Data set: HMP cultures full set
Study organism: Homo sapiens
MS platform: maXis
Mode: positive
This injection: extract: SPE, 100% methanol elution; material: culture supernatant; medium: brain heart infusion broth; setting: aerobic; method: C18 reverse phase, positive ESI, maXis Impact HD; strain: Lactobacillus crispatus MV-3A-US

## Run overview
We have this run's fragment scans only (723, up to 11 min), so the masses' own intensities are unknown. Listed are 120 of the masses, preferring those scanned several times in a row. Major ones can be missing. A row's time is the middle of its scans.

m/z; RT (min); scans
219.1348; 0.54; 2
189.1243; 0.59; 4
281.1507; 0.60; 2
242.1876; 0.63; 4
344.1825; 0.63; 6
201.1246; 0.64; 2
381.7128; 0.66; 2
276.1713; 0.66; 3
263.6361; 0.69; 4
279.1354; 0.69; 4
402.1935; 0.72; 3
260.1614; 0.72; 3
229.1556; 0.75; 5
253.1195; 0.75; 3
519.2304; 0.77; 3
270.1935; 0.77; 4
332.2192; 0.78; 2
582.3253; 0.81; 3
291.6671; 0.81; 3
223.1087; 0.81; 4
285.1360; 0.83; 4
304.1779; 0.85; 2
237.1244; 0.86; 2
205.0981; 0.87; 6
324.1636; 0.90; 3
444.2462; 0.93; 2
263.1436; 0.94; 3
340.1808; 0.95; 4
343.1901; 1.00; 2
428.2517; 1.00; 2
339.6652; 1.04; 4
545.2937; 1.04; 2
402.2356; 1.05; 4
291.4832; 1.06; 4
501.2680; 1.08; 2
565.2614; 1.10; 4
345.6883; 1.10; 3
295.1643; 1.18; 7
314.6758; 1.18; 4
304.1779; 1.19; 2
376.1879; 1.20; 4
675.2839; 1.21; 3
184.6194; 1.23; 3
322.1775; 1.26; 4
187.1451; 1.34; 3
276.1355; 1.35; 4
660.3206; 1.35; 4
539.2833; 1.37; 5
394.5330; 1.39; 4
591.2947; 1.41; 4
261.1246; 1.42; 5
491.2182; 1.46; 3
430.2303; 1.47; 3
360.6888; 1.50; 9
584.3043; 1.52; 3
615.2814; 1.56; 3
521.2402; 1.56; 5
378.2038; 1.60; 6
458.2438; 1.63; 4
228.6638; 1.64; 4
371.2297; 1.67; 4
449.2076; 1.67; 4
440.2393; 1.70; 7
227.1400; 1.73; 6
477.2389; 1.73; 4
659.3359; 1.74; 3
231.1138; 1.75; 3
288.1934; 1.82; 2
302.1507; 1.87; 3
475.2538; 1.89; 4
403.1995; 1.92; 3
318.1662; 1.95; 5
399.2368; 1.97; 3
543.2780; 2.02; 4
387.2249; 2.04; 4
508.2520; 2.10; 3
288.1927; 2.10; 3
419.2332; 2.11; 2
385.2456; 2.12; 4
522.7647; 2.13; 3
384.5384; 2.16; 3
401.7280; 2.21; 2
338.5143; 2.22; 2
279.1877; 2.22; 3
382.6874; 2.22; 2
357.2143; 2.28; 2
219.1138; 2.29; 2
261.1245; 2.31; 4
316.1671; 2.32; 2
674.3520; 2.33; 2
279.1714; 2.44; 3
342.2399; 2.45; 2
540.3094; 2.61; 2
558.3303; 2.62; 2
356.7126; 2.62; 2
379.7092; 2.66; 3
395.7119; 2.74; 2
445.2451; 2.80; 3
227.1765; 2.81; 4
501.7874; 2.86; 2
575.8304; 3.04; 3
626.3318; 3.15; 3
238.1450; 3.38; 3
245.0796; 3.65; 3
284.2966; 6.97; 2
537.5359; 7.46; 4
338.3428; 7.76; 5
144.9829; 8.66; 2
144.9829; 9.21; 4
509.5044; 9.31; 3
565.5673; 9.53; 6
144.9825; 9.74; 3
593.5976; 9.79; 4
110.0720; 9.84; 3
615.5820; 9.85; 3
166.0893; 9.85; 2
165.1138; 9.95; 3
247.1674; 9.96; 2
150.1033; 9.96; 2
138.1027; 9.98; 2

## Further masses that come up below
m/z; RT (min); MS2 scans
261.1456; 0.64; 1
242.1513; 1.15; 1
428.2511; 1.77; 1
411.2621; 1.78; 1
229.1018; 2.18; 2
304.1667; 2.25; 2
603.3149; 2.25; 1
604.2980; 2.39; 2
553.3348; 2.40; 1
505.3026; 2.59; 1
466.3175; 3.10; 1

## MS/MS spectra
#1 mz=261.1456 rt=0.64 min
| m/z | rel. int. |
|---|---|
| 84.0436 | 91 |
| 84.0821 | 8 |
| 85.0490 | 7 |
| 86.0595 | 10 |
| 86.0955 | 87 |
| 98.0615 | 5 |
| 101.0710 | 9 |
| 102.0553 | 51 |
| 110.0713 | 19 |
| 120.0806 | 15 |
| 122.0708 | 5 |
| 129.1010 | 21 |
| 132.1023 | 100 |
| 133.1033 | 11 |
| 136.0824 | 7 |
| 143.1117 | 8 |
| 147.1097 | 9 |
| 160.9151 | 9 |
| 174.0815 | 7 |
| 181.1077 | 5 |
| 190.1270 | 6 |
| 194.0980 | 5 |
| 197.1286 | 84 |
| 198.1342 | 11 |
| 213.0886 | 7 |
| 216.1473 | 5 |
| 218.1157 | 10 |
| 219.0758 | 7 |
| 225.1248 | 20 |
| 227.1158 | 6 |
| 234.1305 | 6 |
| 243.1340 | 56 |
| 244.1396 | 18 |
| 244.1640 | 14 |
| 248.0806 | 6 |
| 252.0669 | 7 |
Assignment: [M+H]+ of C11H20N2O5; a weak lead is Glu-Leu, CC(C)CC(NC(=O)C(N)CCC(=O)O)C(=O)O or something close to it. Class: Carboxylic acids and derivatives.
Peak formulas, by exact mass: 243.1340: C11H19N2O4+ (loss of H2O); 225.1248: C11H17N2O3+ (loss of 2 H2O); 213.0886: C9H13N2O4+; 197.1286: C10H17N2O2+ (loss of CH2O2 + H2O); 181.1077: C7H17O5+ (loss of C4H4N2); 132.1023: C6H14NO2+; 102.0553: C4H8NO2+; 101.0710: C4H9N2O+; 98.0615: C5H8NO+; 86.0955: C5H12N+; 86.0595: C4H8NO+; 84.0821: C5H10N+; 84.0436: C4H6NO+
Ranked candidates for C11H20N2O5 [M+H]+: Glu-Leu, CC(C)CC(NC(=O)C(N)CCC(=O)O)C(=O)O, p=0.41; something else, p=0.59

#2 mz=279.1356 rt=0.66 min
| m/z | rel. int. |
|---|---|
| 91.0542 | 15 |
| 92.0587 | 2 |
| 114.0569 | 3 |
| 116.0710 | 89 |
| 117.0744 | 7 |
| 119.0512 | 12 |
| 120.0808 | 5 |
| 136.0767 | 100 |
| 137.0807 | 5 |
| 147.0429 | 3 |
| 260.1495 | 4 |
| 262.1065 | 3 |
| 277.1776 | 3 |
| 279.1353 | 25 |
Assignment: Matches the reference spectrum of tyrosyl-proline. Formula C14H18N2O4, ion [M+H]+, structure NC(Cc1ccc(O)cc1)C(=O)N1CCCC1C(=O)O. (Carboxylic acids and derivatives).
Peak formulas, by exact mass: 279.1353: C14H19N2O4+ (precursor); 262.1065: C14H16NO4+ (loss of NH3); 136.0767: C8H10NO+ tyrosine immonium; 116.0710: C5H10NO2+ (*N1CCCC1C(=O)O); 91.0542: C7H7+ benzyl/tropylium

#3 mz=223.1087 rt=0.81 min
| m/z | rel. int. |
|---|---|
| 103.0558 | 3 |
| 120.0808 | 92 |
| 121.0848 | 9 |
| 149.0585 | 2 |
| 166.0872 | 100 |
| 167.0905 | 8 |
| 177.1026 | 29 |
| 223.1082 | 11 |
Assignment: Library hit: Glycyl-L-phenylalanine; C11H14N2O3; [M+H]+; NCC(=O)NC(Cc1ccccc1)C(=O)O.
Peak formulas, by exact mass: 223.1082: C11H15N2O3+ (precursor); 177.1026: C10H13N2O+ (loss of CH2O2); 166.0872: C9H12NO2+ (*NC(Cc1ccccc1)C(=O)O)

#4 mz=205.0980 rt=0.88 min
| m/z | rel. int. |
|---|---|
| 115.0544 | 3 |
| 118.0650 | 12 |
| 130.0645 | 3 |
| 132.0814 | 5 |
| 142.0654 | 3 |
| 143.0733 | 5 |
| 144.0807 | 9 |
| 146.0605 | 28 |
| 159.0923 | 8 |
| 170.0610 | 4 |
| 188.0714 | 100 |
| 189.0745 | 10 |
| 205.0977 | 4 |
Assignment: Neutral formula C11H12N2O2 ([M+H]+); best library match Tryptophan, SMILES NC(Cc1c[nH]c2ccccc12)C(=O)O. The isomer O=C(O)CNCc1c[nH]c2ccccc12 fits about as well.
Peak formulas, by exact mass: 205.0977: C11H13N2O2+ (precursor); 188.0714: C11H10NO2+ (loss of NH3); 170.0610: C11H8NO+ (loss of H2O + NH3); 159.0923: C10H11N2+ (loss of CH2O2); 146.0605: C9H8NO+ (loss of C2H5NO); 144.0807: C10H10N+ (loss of CH3NO2); 142.0654: C10H8N+ (loss of CH5NO2); 132.0814: C9H10N+ (loss of C2H3NO2); 130.0645: C9H8N+ (loss of C2H5NO2); 118.0650: C8H8N+ (loss of C3H5NO2); 115.0544: C9H7+ (loss of C2H6N2O2)

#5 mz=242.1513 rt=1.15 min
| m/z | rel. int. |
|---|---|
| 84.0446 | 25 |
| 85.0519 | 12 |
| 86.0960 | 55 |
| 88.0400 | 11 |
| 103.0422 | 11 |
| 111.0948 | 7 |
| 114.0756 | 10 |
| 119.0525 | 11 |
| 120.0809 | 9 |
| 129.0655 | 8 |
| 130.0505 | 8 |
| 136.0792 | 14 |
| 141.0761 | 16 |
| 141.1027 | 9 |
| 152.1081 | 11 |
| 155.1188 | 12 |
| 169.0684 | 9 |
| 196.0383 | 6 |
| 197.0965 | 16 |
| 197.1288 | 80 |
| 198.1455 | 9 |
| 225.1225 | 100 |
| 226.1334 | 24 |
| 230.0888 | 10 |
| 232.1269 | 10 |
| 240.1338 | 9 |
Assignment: [M+H]+ of C11H19N3O3; a weak lead is CC(C)CC1NC(=O)C(CCC(N)=O)NC1=O or something close to it. Class: Carboxylic acids and derivatives.
Peak formulas, by exact mass: 226.1334: C11H18N2O3+•; 225.1225: C11H17N2O3+ (loss of NH3); 197.1288: C10H17N2O2+ (loss of CH3NO); 155.1188: C8H15N2O+ (loss of C3H5NO2); 152.1081: C9H14NO+ (loss of C2H6N2O2); 141.1027: C7H13N2O+; 130.0505: C5H8NO3+; 129.0655: C5H9N2O2+; 103.0422: C7H5N+•; 88.0400: C3H6NO2+; 86.0960: C5H12N+; 84.0446: C4H6NO+

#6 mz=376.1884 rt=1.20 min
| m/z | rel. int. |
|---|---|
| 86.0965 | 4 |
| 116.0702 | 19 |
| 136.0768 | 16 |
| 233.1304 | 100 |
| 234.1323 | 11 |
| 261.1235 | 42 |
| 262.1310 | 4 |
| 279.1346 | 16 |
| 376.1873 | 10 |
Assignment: [M+H]+ of C19H25N3O5; probably Pro-Tyr-Pro, O=C(NC(Cc1ccc(O)cc1)C(=O)N1CCCC1C(=O)O)C1CCCN1 or a near isomer.
Peak formulas, by exact mass: 376.1873: C19H26N3O5+ (precursor); 279.1346: C14H19N2O4+ (loss of C5H7NO); 261.1235: C14H17N2O3+; 233.1304: C13H17N2O2+; 136.0768: C8H10NO+; 116.0702: C5H10NO2+

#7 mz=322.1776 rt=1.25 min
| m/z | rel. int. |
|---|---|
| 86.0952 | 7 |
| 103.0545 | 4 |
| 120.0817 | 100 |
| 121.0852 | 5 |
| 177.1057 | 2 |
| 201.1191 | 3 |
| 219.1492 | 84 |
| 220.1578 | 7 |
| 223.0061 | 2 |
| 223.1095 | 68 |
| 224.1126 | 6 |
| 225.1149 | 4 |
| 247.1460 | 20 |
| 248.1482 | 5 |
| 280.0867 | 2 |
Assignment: [M+H]+ of C16H23N3O4; probably Val-Phe-Gly, CC(C)C(N)C(=O)NC(Cc1ccccc1)C(=O)NCC(=O)O or a near isomer. Class: Polypeptides.
Peak formulas, by exact mass: 247.1460: C14H19N2O2+ (loss of C2H5NO2); 223.1095: C11H15N2O3+ (loss of C5H9NO); 219.1492: C13H19N2O+

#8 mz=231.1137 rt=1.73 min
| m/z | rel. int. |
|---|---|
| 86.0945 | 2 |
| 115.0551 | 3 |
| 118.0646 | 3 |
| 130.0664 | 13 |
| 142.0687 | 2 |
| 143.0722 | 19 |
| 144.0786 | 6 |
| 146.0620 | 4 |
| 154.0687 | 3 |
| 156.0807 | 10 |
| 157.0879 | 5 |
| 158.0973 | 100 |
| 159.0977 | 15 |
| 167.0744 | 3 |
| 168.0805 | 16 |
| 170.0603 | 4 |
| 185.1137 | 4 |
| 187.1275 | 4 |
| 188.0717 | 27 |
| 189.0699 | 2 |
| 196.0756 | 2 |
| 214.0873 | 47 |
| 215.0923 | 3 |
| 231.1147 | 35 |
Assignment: Putatively Tetrahydroharman-3-carboxylic acid (C13H14N2O2, [M+H]+): CC1NC(C(=O)O)Cc2c1[nH]c1ccccc21. (Alkaloids and derivatives / Harmala alkaloids).
Peak formulas, by exact mass: 231.1147: C13H15N2O2+ (precursor); 214.0873: C13H12NO2+ (loss of NH3); 196.0756: C13H10NO+ (loss of H2O + NH3); 188.0717: C11H10NO2+ (loss of C2H5N); 170.0603: C11H8NO+ (loss of C2H7NO); 168.0805: C12H10N+ (loss of CH5NO2); 158.0973: C11H12N+ (loss of C2H3NO2); 156.0807: C11H10N+ (loss of C2H5NO2); 143.0722: C10H9N+•; 130.0664: C9H8N+ indolylmethyl (quinolinium); 118.0646: C8H8N+; 115.0551: C9H7+

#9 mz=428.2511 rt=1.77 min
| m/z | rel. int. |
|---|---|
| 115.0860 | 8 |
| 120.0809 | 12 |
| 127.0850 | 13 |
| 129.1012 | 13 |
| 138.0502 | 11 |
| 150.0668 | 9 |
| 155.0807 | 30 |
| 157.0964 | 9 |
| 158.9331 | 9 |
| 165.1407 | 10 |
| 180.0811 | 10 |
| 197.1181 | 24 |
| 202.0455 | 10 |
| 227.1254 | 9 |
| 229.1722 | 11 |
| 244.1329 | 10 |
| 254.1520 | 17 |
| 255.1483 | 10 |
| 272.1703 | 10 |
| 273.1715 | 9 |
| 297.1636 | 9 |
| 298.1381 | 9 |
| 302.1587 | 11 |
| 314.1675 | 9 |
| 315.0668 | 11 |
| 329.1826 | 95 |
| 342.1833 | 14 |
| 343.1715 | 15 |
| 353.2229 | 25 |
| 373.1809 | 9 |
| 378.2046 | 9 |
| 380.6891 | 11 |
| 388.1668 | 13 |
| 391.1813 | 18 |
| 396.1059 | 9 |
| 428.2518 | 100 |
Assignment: [M+H]+ of C19H33N5O6; probably CC(C)C(N)C(=O)N1CCCC1C(=O)NCC(=O)NC(C(=O)NCC(=O)O)C(C)C or a near isomer.
Peak formulas, by exact mass: 428.2518: C19H34N5O6+ (precursor); 329.1826: C14H25N4O5+ (loss of C5H9NO); 273.1715: C14H25O5+; 272.1703: C11H22N5O3+; 255.1483: C16H19N2O+; 229.1722: C15H21N2+; 227.1254: C7H19N2O6+; 202.0455: C6H8N3O5+; 197.1181: C11H17O3+; 180.0811: C13H10N+; 150.0668: C7H8N3O+; 115.0860: C5H11N2O+

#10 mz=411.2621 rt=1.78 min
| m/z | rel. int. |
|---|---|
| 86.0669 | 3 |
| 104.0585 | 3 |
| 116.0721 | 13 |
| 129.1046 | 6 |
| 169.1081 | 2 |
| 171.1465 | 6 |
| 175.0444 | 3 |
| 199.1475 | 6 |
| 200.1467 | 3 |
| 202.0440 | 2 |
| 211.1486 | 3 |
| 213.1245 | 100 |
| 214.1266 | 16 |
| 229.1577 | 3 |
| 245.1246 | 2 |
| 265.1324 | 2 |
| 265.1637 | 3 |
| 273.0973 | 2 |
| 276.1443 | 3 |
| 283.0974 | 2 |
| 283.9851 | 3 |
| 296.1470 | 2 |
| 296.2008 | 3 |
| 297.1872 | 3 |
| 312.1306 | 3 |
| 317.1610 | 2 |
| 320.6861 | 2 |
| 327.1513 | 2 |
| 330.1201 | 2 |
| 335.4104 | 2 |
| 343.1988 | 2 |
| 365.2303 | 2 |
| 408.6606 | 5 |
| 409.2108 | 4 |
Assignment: [M+H]+ of C20H34N4O5; probably CC(C)C(N)C(=O)NC(C(=O)N1CCCC1C(=O)N1CCCC1C(=O)O)C(C)C or a near isomer. Class: Polypeptides.
Peak formulas, by exact mass: 213.1245: C10H17N2O3+; 199.1475: C15H19+; 116.0721: C5H10NO2+

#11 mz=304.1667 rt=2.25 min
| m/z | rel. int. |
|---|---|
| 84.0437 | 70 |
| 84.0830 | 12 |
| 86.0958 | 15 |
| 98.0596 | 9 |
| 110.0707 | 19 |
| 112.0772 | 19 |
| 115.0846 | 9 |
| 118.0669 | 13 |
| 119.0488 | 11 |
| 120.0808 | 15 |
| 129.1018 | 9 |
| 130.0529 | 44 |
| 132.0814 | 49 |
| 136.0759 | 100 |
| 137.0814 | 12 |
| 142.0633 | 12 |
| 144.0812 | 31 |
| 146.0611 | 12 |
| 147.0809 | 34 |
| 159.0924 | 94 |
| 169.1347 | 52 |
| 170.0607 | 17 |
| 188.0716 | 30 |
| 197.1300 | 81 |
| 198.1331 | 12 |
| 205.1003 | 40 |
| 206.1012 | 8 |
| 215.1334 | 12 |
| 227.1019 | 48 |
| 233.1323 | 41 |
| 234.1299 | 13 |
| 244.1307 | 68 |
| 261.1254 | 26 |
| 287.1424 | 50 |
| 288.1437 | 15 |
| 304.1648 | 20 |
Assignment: [M+H]+ of C16H21N3O3; a weak lead is Val-trp, CC(C)C(N)C(=O)NC(Cc1c[nH]c2ccccc12)C(=O)O or something close to it. Class: Carboxylic acids and derivatives.
Peak formulas, by exact mass: 304.1648: C16H22N3O3+ (precursor); 261.1254: C14H17N2O3+ (loss of C2H5N); 197.1300: C10H17N2O2+; 188.0716: C11H10NO2+; 170.0607: C11H8NO+; 169.1347: C9H17N2O+; 159.0924: C10H11N2+; 147.0809: C10H11O+; 146.0611: C9H8NO+; 144.0812: C10H10N+; 136.0759: C8H10NO+; 132.0814: C9H10N+; 130.0529: C8H6N2+•; 129.1018: C6H13N2O+; 119.0488: C8H7O+; 112.0772: C6H10NO+; 110.0707: C5H8N3+; 98.0596: C5H8NO+; 86.0958: C5H12N+; 84.0437: C4H6NO+
Ranked candidates for C16H21N3O3 [M+H]+: Val-trp, CC(C)C(N)C(=O)NC(Cc1c[nH]c2ccccc12)C(=O)O, p=0.20; tryptophylvaline, CC(C)C(NC(=O)C(N)Cc1c[nH]c2ccccc12)C(=O)O, p=0.17; something else, p=0.63

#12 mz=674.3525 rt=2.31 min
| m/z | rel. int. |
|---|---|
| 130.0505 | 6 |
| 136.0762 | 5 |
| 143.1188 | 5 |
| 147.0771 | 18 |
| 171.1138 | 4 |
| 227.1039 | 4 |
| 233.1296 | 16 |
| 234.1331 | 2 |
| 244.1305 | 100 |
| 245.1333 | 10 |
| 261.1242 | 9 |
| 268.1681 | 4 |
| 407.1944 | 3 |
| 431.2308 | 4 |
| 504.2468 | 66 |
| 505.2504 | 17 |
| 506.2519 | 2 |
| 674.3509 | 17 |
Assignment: [M+H]+ of C32H47N7O9; a weak lead is CC(N)C(=O)NC(C(=O)N1CCCC1C(=O)NC(Cc1ccc(O)cc1)C(=O)N1CCCC1C(=O)NC(CCC(N)=O)C(=O)O)C(C)C or something close to it.
Peak formulas, by exact mass: 674.3509: C32H48N7O9+ (precursor); 261.1242: C14H17N2O3+; 233.1296: C13H17N2O2+; 147.0771: C5H11N2O3+; 143.1188: C7H15N2O+; 136.0762: C8H10NO+; 130.0505: C5H8NO3+

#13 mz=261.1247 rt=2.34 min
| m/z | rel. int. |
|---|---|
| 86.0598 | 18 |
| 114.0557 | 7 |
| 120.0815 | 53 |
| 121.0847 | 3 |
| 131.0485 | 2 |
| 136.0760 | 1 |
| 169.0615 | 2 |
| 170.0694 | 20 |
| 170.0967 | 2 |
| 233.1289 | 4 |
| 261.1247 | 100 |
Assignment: C14H16N2O3, [M+H]+: cyclo(Phe-4-Hyp) or an isomer (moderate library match). O=C1NC(Cc2ccccc2)C(=O)N2CC(O)CC12. Class: Organic acids and derivatives > Carboxylic acids and derivatives.
Peak formulas, by exact mass: 261.1247: C14H17N2O3+ (precursor); 233.1289: C13H17N2O2+ (loss of CO); 170.0694: C7H10N2O3+•; 131.0485: C9H7O+; 114.0557: C5H8NO2+

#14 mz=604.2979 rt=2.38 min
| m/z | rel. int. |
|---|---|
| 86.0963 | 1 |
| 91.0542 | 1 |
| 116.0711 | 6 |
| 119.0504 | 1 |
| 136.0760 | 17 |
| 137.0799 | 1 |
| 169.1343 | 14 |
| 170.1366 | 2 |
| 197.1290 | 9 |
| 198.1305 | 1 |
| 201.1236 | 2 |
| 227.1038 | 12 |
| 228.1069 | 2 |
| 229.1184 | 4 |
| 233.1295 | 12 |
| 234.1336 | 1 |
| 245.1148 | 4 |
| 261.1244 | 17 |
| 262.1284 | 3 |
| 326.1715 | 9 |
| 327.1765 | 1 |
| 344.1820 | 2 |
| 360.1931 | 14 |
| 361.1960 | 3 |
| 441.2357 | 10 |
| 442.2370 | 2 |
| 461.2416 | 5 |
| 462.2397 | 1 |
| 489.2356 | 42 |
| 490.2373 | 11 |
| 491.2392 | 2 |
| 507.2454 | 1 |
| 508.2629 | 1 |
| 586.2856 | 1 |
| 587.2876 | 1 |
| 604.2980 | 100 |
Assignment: [M+H]+ of C29H41N5O9; probably beta-casochemotide-1, CC(C)C(NC(=O)C1CCCN1C(=O)C(N)Cc1ccc(O)cc1)C(=O)NC(CCC(=O)O)C(=O)N1CCCC1C(=O)O or a near isomer. Class: Polypeptides.
Peak formulas, by exact mass: 604.2980: C29H42N5O9+ (precursor); 489.2356: C24H33N4O7+; 441.2357: C20H33N4O7+; 360.1931: C19H26N3O4+; 344.1820: C15H26N3O6+; 326.1715: C15H24N3O5+; 261.1244: C14H17N2O3+; 245.1148: C10H17N2O5+; 233.1295: C13H17N2O2+; 229.1184: C10H17N2O4+; 227.1038: C10H15N2O4+; 201.1236: C9H17N2O3+; 197.1290: C10H17N2O2+; 169.1343: C9H17N2O+; 136.0760: C8H10NO+; 116.0711: C5H10NO2+

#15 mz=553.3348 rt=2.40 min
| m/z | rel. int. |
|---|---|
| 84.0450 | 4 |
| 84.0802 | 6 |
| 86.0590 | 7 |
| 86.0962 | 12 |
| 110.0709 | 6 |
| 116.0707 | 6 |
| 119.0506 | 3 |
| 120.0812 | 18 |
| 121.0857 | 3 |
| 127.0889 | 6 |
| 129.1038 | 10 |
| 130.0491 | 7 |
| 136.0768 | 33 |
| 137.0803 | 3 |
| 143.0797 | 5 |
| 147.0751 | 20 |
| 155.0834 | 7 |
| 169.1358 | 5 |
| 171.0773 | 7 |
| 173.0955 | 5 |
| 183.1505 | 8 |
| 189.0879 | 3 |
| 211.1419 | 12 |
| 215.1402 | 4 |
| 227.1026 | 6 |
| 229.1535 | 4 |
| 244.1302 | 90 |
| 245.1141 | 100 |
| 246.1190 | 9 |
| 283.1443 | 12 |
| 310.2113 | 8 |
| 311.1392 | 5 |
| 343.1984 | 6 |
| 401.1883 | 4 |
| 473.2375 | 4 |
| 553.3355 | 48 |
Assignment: [M+H]+ of C26H44N6O7; a weak lead is CC(C)CC(N)C(=O)N1CCCC1C(=O)NC(C(=O)N1CCCC1C(=O)NC(CCC(N)=O)C(=O)O)C(C)C or something close to it.
Peak formulas, by exact mass: 553.3355: C26H45N6O7+ (precursor); 343.1984: C15H27N4O5+; 283.1443: C17H19N2O2+; 244.1302: C10H18N3O4+; 227.1026: C10H15N2O4+; 211.1419: C6H19N4O4+; 183.1505: C10H19N2O+; 171.0773: C7H11N2O3+; 136.0768: C8H10NO+; 129.1038: C6H13N2O+; 116.0707: C5H10NO2+; 110.0709: C5H8N3+; 86.0962: C5H12N+; 84.0802: C5H10N+

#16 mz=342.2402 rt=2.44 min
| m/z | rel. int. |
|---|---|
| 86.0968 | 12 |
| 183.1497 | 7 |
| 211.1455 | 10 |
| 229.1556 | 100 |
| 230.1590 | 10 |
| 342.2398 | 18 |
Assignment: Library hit: diprotin A; C17H31N3O4; [M+H]+; CCC(C)C(N)C(=O)N1CCCC1C(=O)NC(C(=O)O)C(C)CC. Isomers are not excluded. (Organic acids and derivatives / Carboxylic acids and derivatives).
Peak formulas, by exact mass: 342.2398: C17H32N3O4+ (precursor); 229.1556: C11H21N2O3+; 211.1455: C11H19N2O2+; 183.1497: C10H19N2O+; 86.0968: C5H12N+

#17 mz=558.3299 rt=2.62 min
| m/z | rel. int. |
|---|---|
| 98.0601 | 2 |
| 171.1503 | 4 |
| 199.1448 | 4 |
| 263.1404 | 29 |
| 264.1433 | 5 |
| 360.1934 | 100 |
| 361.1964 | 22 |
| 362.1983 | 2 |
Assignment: [M+H]+ of C29H43N5O6; probably CC(C)C(N)C(=O)NC(C(=O)N1CCCC1C(=O)N1CCCC1C(=O)NC(Cc1ccccc1)C(=O)O)C(C)C or a near isomer. Class: Polypeptides.
Peak formulas, by exact mass: 360.1934: C19H26N3O4+; 263.1404: C14H19N2O3+

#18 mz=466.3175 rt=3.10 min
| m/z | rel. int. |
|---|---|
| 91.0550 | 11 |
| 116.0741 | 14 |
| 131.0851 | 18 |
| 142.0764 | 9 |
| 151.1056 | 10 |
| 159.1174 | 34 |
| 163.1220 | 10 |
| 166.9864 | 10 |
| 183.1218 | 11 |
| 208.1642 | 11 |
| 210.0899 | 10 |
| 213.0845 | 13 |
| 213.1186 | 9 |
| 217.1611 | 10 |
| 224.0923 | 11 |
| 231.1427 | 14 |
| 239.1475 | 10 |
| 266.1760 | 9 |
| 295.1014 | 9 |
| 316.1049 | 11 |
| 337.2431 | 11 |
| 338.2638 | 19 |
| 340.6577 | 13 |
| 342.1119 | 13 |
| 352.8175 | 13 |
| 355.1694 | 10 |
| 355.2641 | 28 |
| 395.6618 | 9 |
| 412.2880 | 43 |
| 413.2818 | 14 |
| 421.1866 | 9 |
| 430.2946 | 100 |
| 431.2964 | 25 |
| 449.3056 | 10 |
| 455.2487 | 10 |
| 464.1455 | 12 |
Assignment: [M+H]+ of C26H43NO6; a weak lead is glycocholic acid, CC(CCC(=O)NCC(=O)O)C1CCC2C3C(O)CC4CC(O)CCC4(C)C3CC(O)C12C or something close to it. Class: Steroids and steroid derivatives.
Peak formulas, by exact mass: 430.2946: C26H40NO4+ (loss of 2 H2O); 412.2880: C26H38NO3+ (loss of 3 H2O); 355.2641: C24H35O2+; 338.2638: C24H34O+•; 337.2431: C23H31NO+•; 266.1760: C15H24NO3+; 224.0923: C11H14NO4+; 159.1174: C12H15+; 131.0851: C10H11+; 91.0550: C7H7+

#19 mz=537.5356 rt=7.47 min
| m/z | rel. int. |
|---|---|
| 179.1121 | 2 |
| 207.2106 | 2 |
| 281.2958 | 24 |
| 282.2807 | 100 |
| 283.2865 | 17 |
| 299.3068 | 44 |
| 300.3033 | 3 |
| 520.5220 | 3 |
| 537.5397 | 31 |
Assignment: [M+H]+ of C34H68N2O2; a weak lead is N-[2-(hexadecanoylamino)ethyl]hexadecanamide, CCCCCCCCCCCCCCCC(=O)NCCNC(=O)CCCCCCCCCCCCCCC or something close to it.
Peak formulas, by exact mass: 537.5397: C34H69N2O2+ (precursor); 299.3068: C18H39N2O+; 282.2807: C18H36NO+; 281.2958: C18H37N2+

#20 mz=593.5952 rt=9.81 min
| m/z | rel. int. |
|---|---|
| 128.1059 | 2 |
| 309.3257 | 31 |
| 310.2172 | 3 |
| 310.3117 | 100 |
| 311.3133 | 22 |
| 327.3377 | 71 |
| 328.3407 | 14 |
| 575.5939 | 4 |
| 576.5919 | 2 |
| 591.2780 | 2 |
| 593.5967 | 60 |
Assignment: [M+H]+ of C38H76N2O2; probably CCCCCCCCCCCCCCCCCC(=O)NCCNC(=O)CCCCCCCCCCCCCCCCC or a near isomer.
Peak formulas, by exact mass: 327.3377: C20H43N2O+; 310.3117: C20H40NO+; 309.3257: C20H41N2+

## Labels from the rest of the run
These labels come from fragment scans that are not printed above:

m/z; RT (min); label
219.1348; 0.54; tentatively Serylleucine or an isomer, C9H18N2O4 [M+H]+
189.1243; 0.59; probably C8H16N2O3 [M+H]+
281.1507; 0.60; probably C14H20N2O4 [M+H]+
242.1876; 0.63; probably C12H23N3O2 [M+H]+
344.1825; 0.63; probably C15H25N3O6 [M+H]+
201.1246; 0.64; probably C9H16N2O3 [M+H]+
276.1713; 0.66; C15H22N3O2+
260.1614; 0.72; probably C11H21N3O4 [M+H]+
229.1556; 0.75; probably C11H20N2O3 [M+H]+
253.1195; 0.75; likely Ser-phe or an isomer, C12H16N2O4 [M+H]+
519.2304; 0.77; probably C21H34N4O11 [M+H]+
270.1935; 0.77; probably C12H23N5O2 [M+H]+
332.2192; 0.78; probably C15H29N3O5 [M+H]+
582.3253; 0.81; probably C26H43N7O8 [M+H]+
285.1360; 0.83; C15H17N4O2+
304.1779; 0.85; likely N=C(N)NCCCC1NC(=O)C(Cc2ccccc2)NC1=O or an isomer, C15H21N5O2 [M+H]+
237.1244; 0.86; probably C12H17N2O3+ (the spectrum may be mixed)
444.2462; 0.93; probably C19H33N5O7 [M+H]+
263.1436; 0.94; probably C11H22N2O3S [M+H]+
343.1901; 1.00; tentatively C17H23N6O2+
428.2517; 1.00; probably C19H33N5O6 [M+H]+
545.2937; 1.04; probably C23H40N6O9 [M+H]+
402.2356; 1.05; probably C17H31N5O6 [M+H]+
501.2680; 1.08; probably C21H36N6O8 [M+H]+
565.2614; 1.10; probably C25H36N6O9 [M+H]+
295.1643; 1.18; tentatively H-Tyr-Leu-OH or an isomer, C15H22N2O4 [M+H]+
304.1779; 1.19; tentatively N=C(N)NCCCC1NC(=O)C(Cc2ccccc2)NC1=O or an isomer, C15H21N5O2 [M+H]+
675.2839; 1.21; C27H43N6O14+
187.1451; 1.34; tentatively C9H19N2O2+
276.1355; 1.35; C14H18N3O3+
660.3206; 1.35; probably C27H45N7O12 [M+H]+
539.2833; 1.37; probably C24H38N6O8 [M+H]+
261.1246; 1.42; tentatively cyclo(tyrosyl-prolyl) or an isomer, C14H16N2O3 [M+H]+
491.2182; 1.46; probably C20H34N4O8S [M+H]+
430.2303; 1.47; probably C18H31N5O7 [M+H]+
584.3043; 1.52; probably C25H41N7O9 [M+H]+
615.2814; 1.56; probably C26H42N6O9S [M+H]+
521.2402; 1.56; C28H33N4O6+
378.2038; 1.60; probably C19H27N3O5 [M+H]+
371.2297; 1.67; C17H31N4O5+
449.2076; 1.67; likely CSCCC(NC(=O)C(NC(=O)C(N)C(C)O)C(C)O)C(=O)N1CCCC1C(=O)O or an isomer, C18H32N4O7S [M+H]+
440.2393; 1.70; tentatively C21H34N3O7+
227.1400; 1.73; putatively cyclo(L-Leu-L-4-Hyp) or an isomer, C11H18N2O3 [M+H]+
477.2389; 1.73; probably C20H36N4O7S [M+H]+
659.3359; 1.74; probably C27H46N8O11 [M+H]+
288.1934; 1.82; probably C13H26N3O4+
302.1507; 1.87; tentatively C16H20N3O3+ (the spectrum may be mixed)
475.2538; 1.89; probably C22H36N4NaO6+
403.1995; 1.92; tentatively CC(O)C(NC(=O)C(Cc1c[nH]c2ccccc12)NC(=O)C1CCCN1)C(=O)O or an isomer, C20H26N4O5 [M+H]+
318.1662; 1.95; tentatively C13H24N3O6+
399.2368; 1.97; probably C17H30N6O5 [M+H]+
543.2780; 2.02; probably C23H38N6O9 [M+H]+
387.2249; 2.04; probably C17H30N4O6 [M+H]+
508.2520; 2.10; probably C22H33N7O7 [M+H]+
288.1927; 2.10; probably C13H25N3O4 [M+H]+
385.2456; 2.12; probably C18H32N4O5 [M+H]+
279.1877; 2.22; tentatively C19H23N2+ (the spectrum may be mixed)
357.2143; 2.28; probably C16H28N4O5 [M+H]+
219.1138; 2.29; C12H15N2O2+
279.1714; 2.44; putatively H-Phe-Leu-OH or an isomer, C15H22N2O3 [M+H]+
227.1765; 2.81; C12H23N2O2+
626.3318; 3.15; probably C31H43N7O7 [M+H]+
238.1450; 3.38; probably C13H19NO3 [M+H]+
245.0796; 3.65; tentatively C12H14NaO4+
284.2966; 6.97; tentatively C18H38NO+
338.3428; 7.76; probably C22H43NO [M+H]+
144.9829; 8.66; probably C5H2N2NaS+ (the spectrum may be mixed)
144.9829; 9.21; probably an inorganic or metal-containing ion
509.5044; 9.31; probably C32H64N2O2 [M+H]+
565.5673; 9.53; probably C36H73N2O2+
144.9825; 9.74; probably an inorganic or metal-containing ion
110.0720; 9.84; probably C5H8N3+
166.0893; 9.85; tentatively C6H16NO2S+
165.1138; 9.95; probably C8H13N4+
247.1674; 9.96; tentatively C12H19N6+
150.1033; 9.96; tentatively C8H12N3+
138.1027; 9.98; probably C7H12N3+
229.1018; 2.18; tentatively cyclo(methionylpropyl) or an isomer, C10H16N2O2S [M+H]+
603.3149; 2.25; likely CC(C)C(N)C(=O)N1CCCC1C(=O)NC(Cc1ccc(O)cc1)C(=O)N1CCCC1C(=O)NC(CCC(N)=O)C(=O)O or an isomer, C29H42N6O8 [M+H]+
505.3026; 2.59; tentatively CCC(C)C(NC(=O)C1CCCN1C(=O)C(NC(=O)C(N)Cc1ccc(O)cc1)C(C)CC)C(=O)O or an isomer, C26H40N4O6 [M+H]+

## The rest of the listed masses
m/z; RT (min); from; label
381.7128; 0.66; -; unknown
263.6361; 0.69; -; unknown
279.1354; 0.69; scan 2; putatively tyrosyl-proline, C14H18N2O4 [M+H]+
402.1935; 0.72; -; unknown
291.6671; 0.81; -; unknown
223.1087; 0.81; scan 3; putatively Glycyl-L-phenylalanine, C11H14N2O3 [M+H]+
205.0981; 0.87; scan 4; putatively Tryptophan or an isomer, C11H12N2O2 [M+H]+
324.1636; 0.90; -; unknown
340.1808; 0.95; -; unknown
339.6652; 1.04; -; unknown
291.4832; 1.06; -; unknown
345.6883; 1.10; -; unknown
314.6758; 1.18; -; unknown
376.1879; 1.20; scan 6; likely Pro-Tyr-Pro or an isomer, C19H25N3O5 [M+H]+
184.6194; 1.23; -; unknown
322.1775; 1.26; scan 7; likely Val-Phe-Gly or an isomer, C16H23N3O4 [M+H]+
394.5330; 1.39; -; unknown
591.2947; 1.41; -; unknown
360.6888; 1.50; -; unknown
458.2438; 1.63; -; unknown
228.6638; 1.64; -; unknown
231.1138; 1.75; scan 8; putatively Tetrahydroharman-3-carboxylic acid, C13H14N2O2 [M+H]+
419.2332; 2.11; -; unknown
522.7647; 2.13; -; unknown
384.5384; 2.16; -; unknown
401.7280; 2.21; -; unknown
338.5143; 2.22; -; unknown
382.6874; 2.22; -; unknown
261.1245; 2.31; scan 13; tentatively cyclo(Phe-4-Hyp) or an isomer, C14H16N2O3 [M+H]+
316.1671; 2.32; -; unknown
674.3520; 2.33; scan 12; tentatively CC(N)C(=O)NC(C(=O)N1CCCC1C(=O)NC(Cc1ccc(O)cc1)C(=O)N1CCCC1C(=O)NC(CCC(N)=O)C(=O)O)C(C)C or an isomer, C32H47N7O9 [M+H]+
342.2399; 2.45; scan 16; putatively diprotin A or an isomer, C17H31N3O4 [M+H]+
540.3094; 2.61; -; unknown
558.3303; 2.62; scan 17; likely CC(C)C(N)C(=O)NC(C(=O)N1CCCC1C(=O)N1CCCC1C(=O)NC(Cc1ccccc1)C(=O)O)C(C)C or an isomer, C29H43N5O6 [M+H]+
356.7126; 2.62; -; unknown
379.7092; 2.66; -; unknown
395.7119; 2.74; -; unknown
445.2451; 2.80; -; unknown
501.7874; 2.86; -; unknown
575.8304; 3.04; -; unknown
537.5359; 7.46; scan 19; tentatively N-[2-(hexadecanoylamino)ethyl]hexadecanamide or an isomer, C34H68N2O2 [M+H]+, usually a lab contaminant
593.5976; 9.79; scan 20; likely CCCCCCCCCCCCCCCCCC(=O)NCCNC(=O)CCCCCCCCCCCCCCCCC or an isomer, C38H76N2O2 [M+H]+, usually a lab contaminant
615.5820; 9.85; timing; probably [M+Na]+ of the molecule that gives 593.5976 (C38H76N2O2), usually a lab contaminant
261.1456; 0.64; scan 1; tentatively Glu-Leu or an isomer, C11H20N2O5 [M+H]+
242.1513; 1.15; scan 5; tentatively CC(C)CC1NC(=O)C(CCC(N)=O)NC1=O or an isomer, C11H19N3O3 [M+H]+
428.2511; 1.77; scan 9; likely CC(C)C(N)C(=O)N1CCCC1C(=O)NCC(=O)NC(C(=O)NCC(=O)O)C(C)C or an isomer, C19H33N5O6 [M+H]+
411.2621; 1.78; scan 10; likely CC(C)C(N)C(=O)NC(C(=O)N1CCCC1C(=O)N1CCCC1C(=O)O)C(C)C or an isomer, C20H34N4O5 [M+H]+
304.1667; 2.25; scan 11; tentatively Val-trp or an isomer, C16H21N3O3 [M+H]+
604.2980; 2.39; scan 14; likely beta-casochemotide-1 or an isomer, C29H41N5O9 [M+H]+
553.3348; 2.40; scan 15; tentatively CC(C)CC(N)C(=O)N1CCCC1C(=O)NC(C(=O)N1CCCC1C(=O)NC(CCC(N)=O)C(=O)O)C(C)C or an isomer, C26H44N6O7 [M+H]+
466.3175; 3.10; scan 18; tentatively glycocholic acid or an isomer, C26H43NO6 [M+H]+

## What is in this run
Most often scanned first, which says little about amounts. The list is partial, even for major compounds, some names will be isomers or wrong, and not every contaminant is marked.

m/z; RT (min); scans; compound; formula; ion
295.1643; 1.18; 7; tentatively H-Tyr-Leu-OH or an isomer; C15H22N2O4; [M+H]+
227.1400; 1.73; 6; putatively cyclo(L-Leu-L-4-Hyp) or an isomer; C11H18N2O3; [M+H]+
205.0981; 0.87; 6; putatively Tryptophan or an isomer; C11H12N2O2; [M+H]+
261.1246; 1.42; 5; tentatively cyclo(tyrosyl-prolyl) or an isomer; C14H16N2O3; [M+H]+
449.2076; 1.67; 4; likely CSCCC(NC(=O)C(NC(=O)C(N)C(C)O)C(C)O)C(=O)N1CCCC1C(=O)O or an isomer; C18H32N4O7S; [M+H]+
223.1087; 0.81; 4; putatively Glycyl-L-phenylalanine; C11H14N2O3; [M+H]+
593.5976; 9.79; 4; likely CCCCCCCCCCCCCCCCCC(=O)NCCNC(=O)CCCCCCCCCCCCCCCCC or an isomer, usually a lab contaminant; C38H76N2O2; [M+H]+
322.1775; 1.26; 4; likely Val-Phe-Gly or an isomer; C16H23N3O4; [M+H]+
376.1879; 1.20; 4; likely Pro-Tyr-Pro or an isomer; C19H25N3O5; [M+H]+
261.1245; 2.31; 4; tentatively cyclo(Phe-4-Hyp) or an isomer; C14H16N2O3; [M+H]+
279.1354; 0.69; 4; putatively tyrosyl-proline; C14H18N2O4; [M+H]+
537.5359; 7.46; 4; tentatively N-[2-(hexadecanoylamino)ethyl]hexadecanamide or an isomer, usually a lab contaminant; C34H68N2O2; [M+H]+
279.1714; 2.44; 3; putatively H-Phe-Leu-OH or an isomer; C15H22N2O3; [M+H]+
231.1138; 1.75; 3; putatively Tetrahydroharman-3-carboxylic acid; C13H14N2O2; [M+H]+
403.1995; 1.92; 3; tentatively CC(O)C(NC(=O)C(Cc1c[nH]c2ccccc12)NC(=O)C1CCCN1)C(=O)O or an isomer; C20H26N4O5; [M+H]+
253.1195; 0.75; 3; likely Ser-phe or an isomer; C12H16N2O4; [M+H]+
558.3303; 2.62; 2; likely CC(C)C(N)C(=O)NC(C(=O)N1CCCC1C(=O)N1CCCC1C(=O)NC(Cc1ccccc1)C(=O)O)C(C)C or an isomer; C29H43N5O6; [M+H]+
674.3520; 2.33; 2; tentatively CC(N)C(=O)NC(C(=O)N1CCCC1C(=O)NC(Cc1ccc(O)cc1)C(=O)N1CCCC1C(=O)NC(CCC(N)=O)C(=O)O)C(C)C or an isomer; C32H47N7O9; [M+H]+
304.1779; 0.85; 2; likely N=C(N)NCCCC1NC(=O)C(Cc2ccccc2)NC1=O or an isomer; C15H21N5O2; [M+H]+
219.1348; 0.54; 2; tentatively Serylleucine or an isomer; C9H18N2O4; [M+H]+
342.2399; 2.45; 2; putatively diprotin A or an isomer; C17H31N3O4; [M+H]+
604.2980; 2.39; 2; likely beta-casochemotide-1 or an isomer; C29H41N5O9; [M+H]+
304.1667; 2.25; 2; tentatively Val-trp or an isomer; C16H21N3O3; [M+H]+
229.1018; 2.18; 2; tentatively cyclo(methionylpropyl) or an isomer; C10H16N2O2S; [M+H]+
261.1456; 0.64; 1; tentatively Glu-Leu or an isomer; C11H20N2O5; [M+H]+
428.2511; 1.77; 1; likely CC(C)C(N)C(=O)N1CCCC1C(=O)NCC(=O)NC(C(=O)NCC(=O)O)C(C)C or an isomer; C19H33N5O6; [M+H]+
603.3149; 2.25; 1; likely CC(C)C(N)C(=O)N1CCCC1C(=O)NC(Cc1ccc(O)cc1)C(=O)N1CCCC1C(=O)NC(CCC(N)=O)C(=O)O or an isomer; C29H42N6O8; [M+H]+
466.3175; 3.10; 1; tentatively glycocholic acid or an isomer; C26H43NO6; [M+H]+
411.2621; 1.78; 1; likely CC(C)C(N)C(=O)NC(C(=O)N1CCCC1C(=O)N1CCCC1C(=O)O)C(C)C or an isomer; C20H34N4O5; [M+H]+
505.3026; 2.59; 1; tentatively CCC(C)C(NC(=O)C1CCCN1C(=O)C(NC(=O)C(N)Cc1ccc(O)cc1)C(C)CC)C(=O)O or an isomer; C26H40N4O6; [M+H]+
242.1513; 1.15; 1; tentatively CC(C)CC1NC(=O)C(CCC(N)=O)NC1=O or an isomer; C11H19N3O3; [M+H]+
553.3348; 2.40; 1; tentatively CC(C)CC(N)C(=O)N1CCCC1C(=O)NC(C(=O)N1CCCC1C(=O)NC(CCC(N)=O)C(=O)O)C(C)C or an isomer; C26H44N6O7; [M+H]+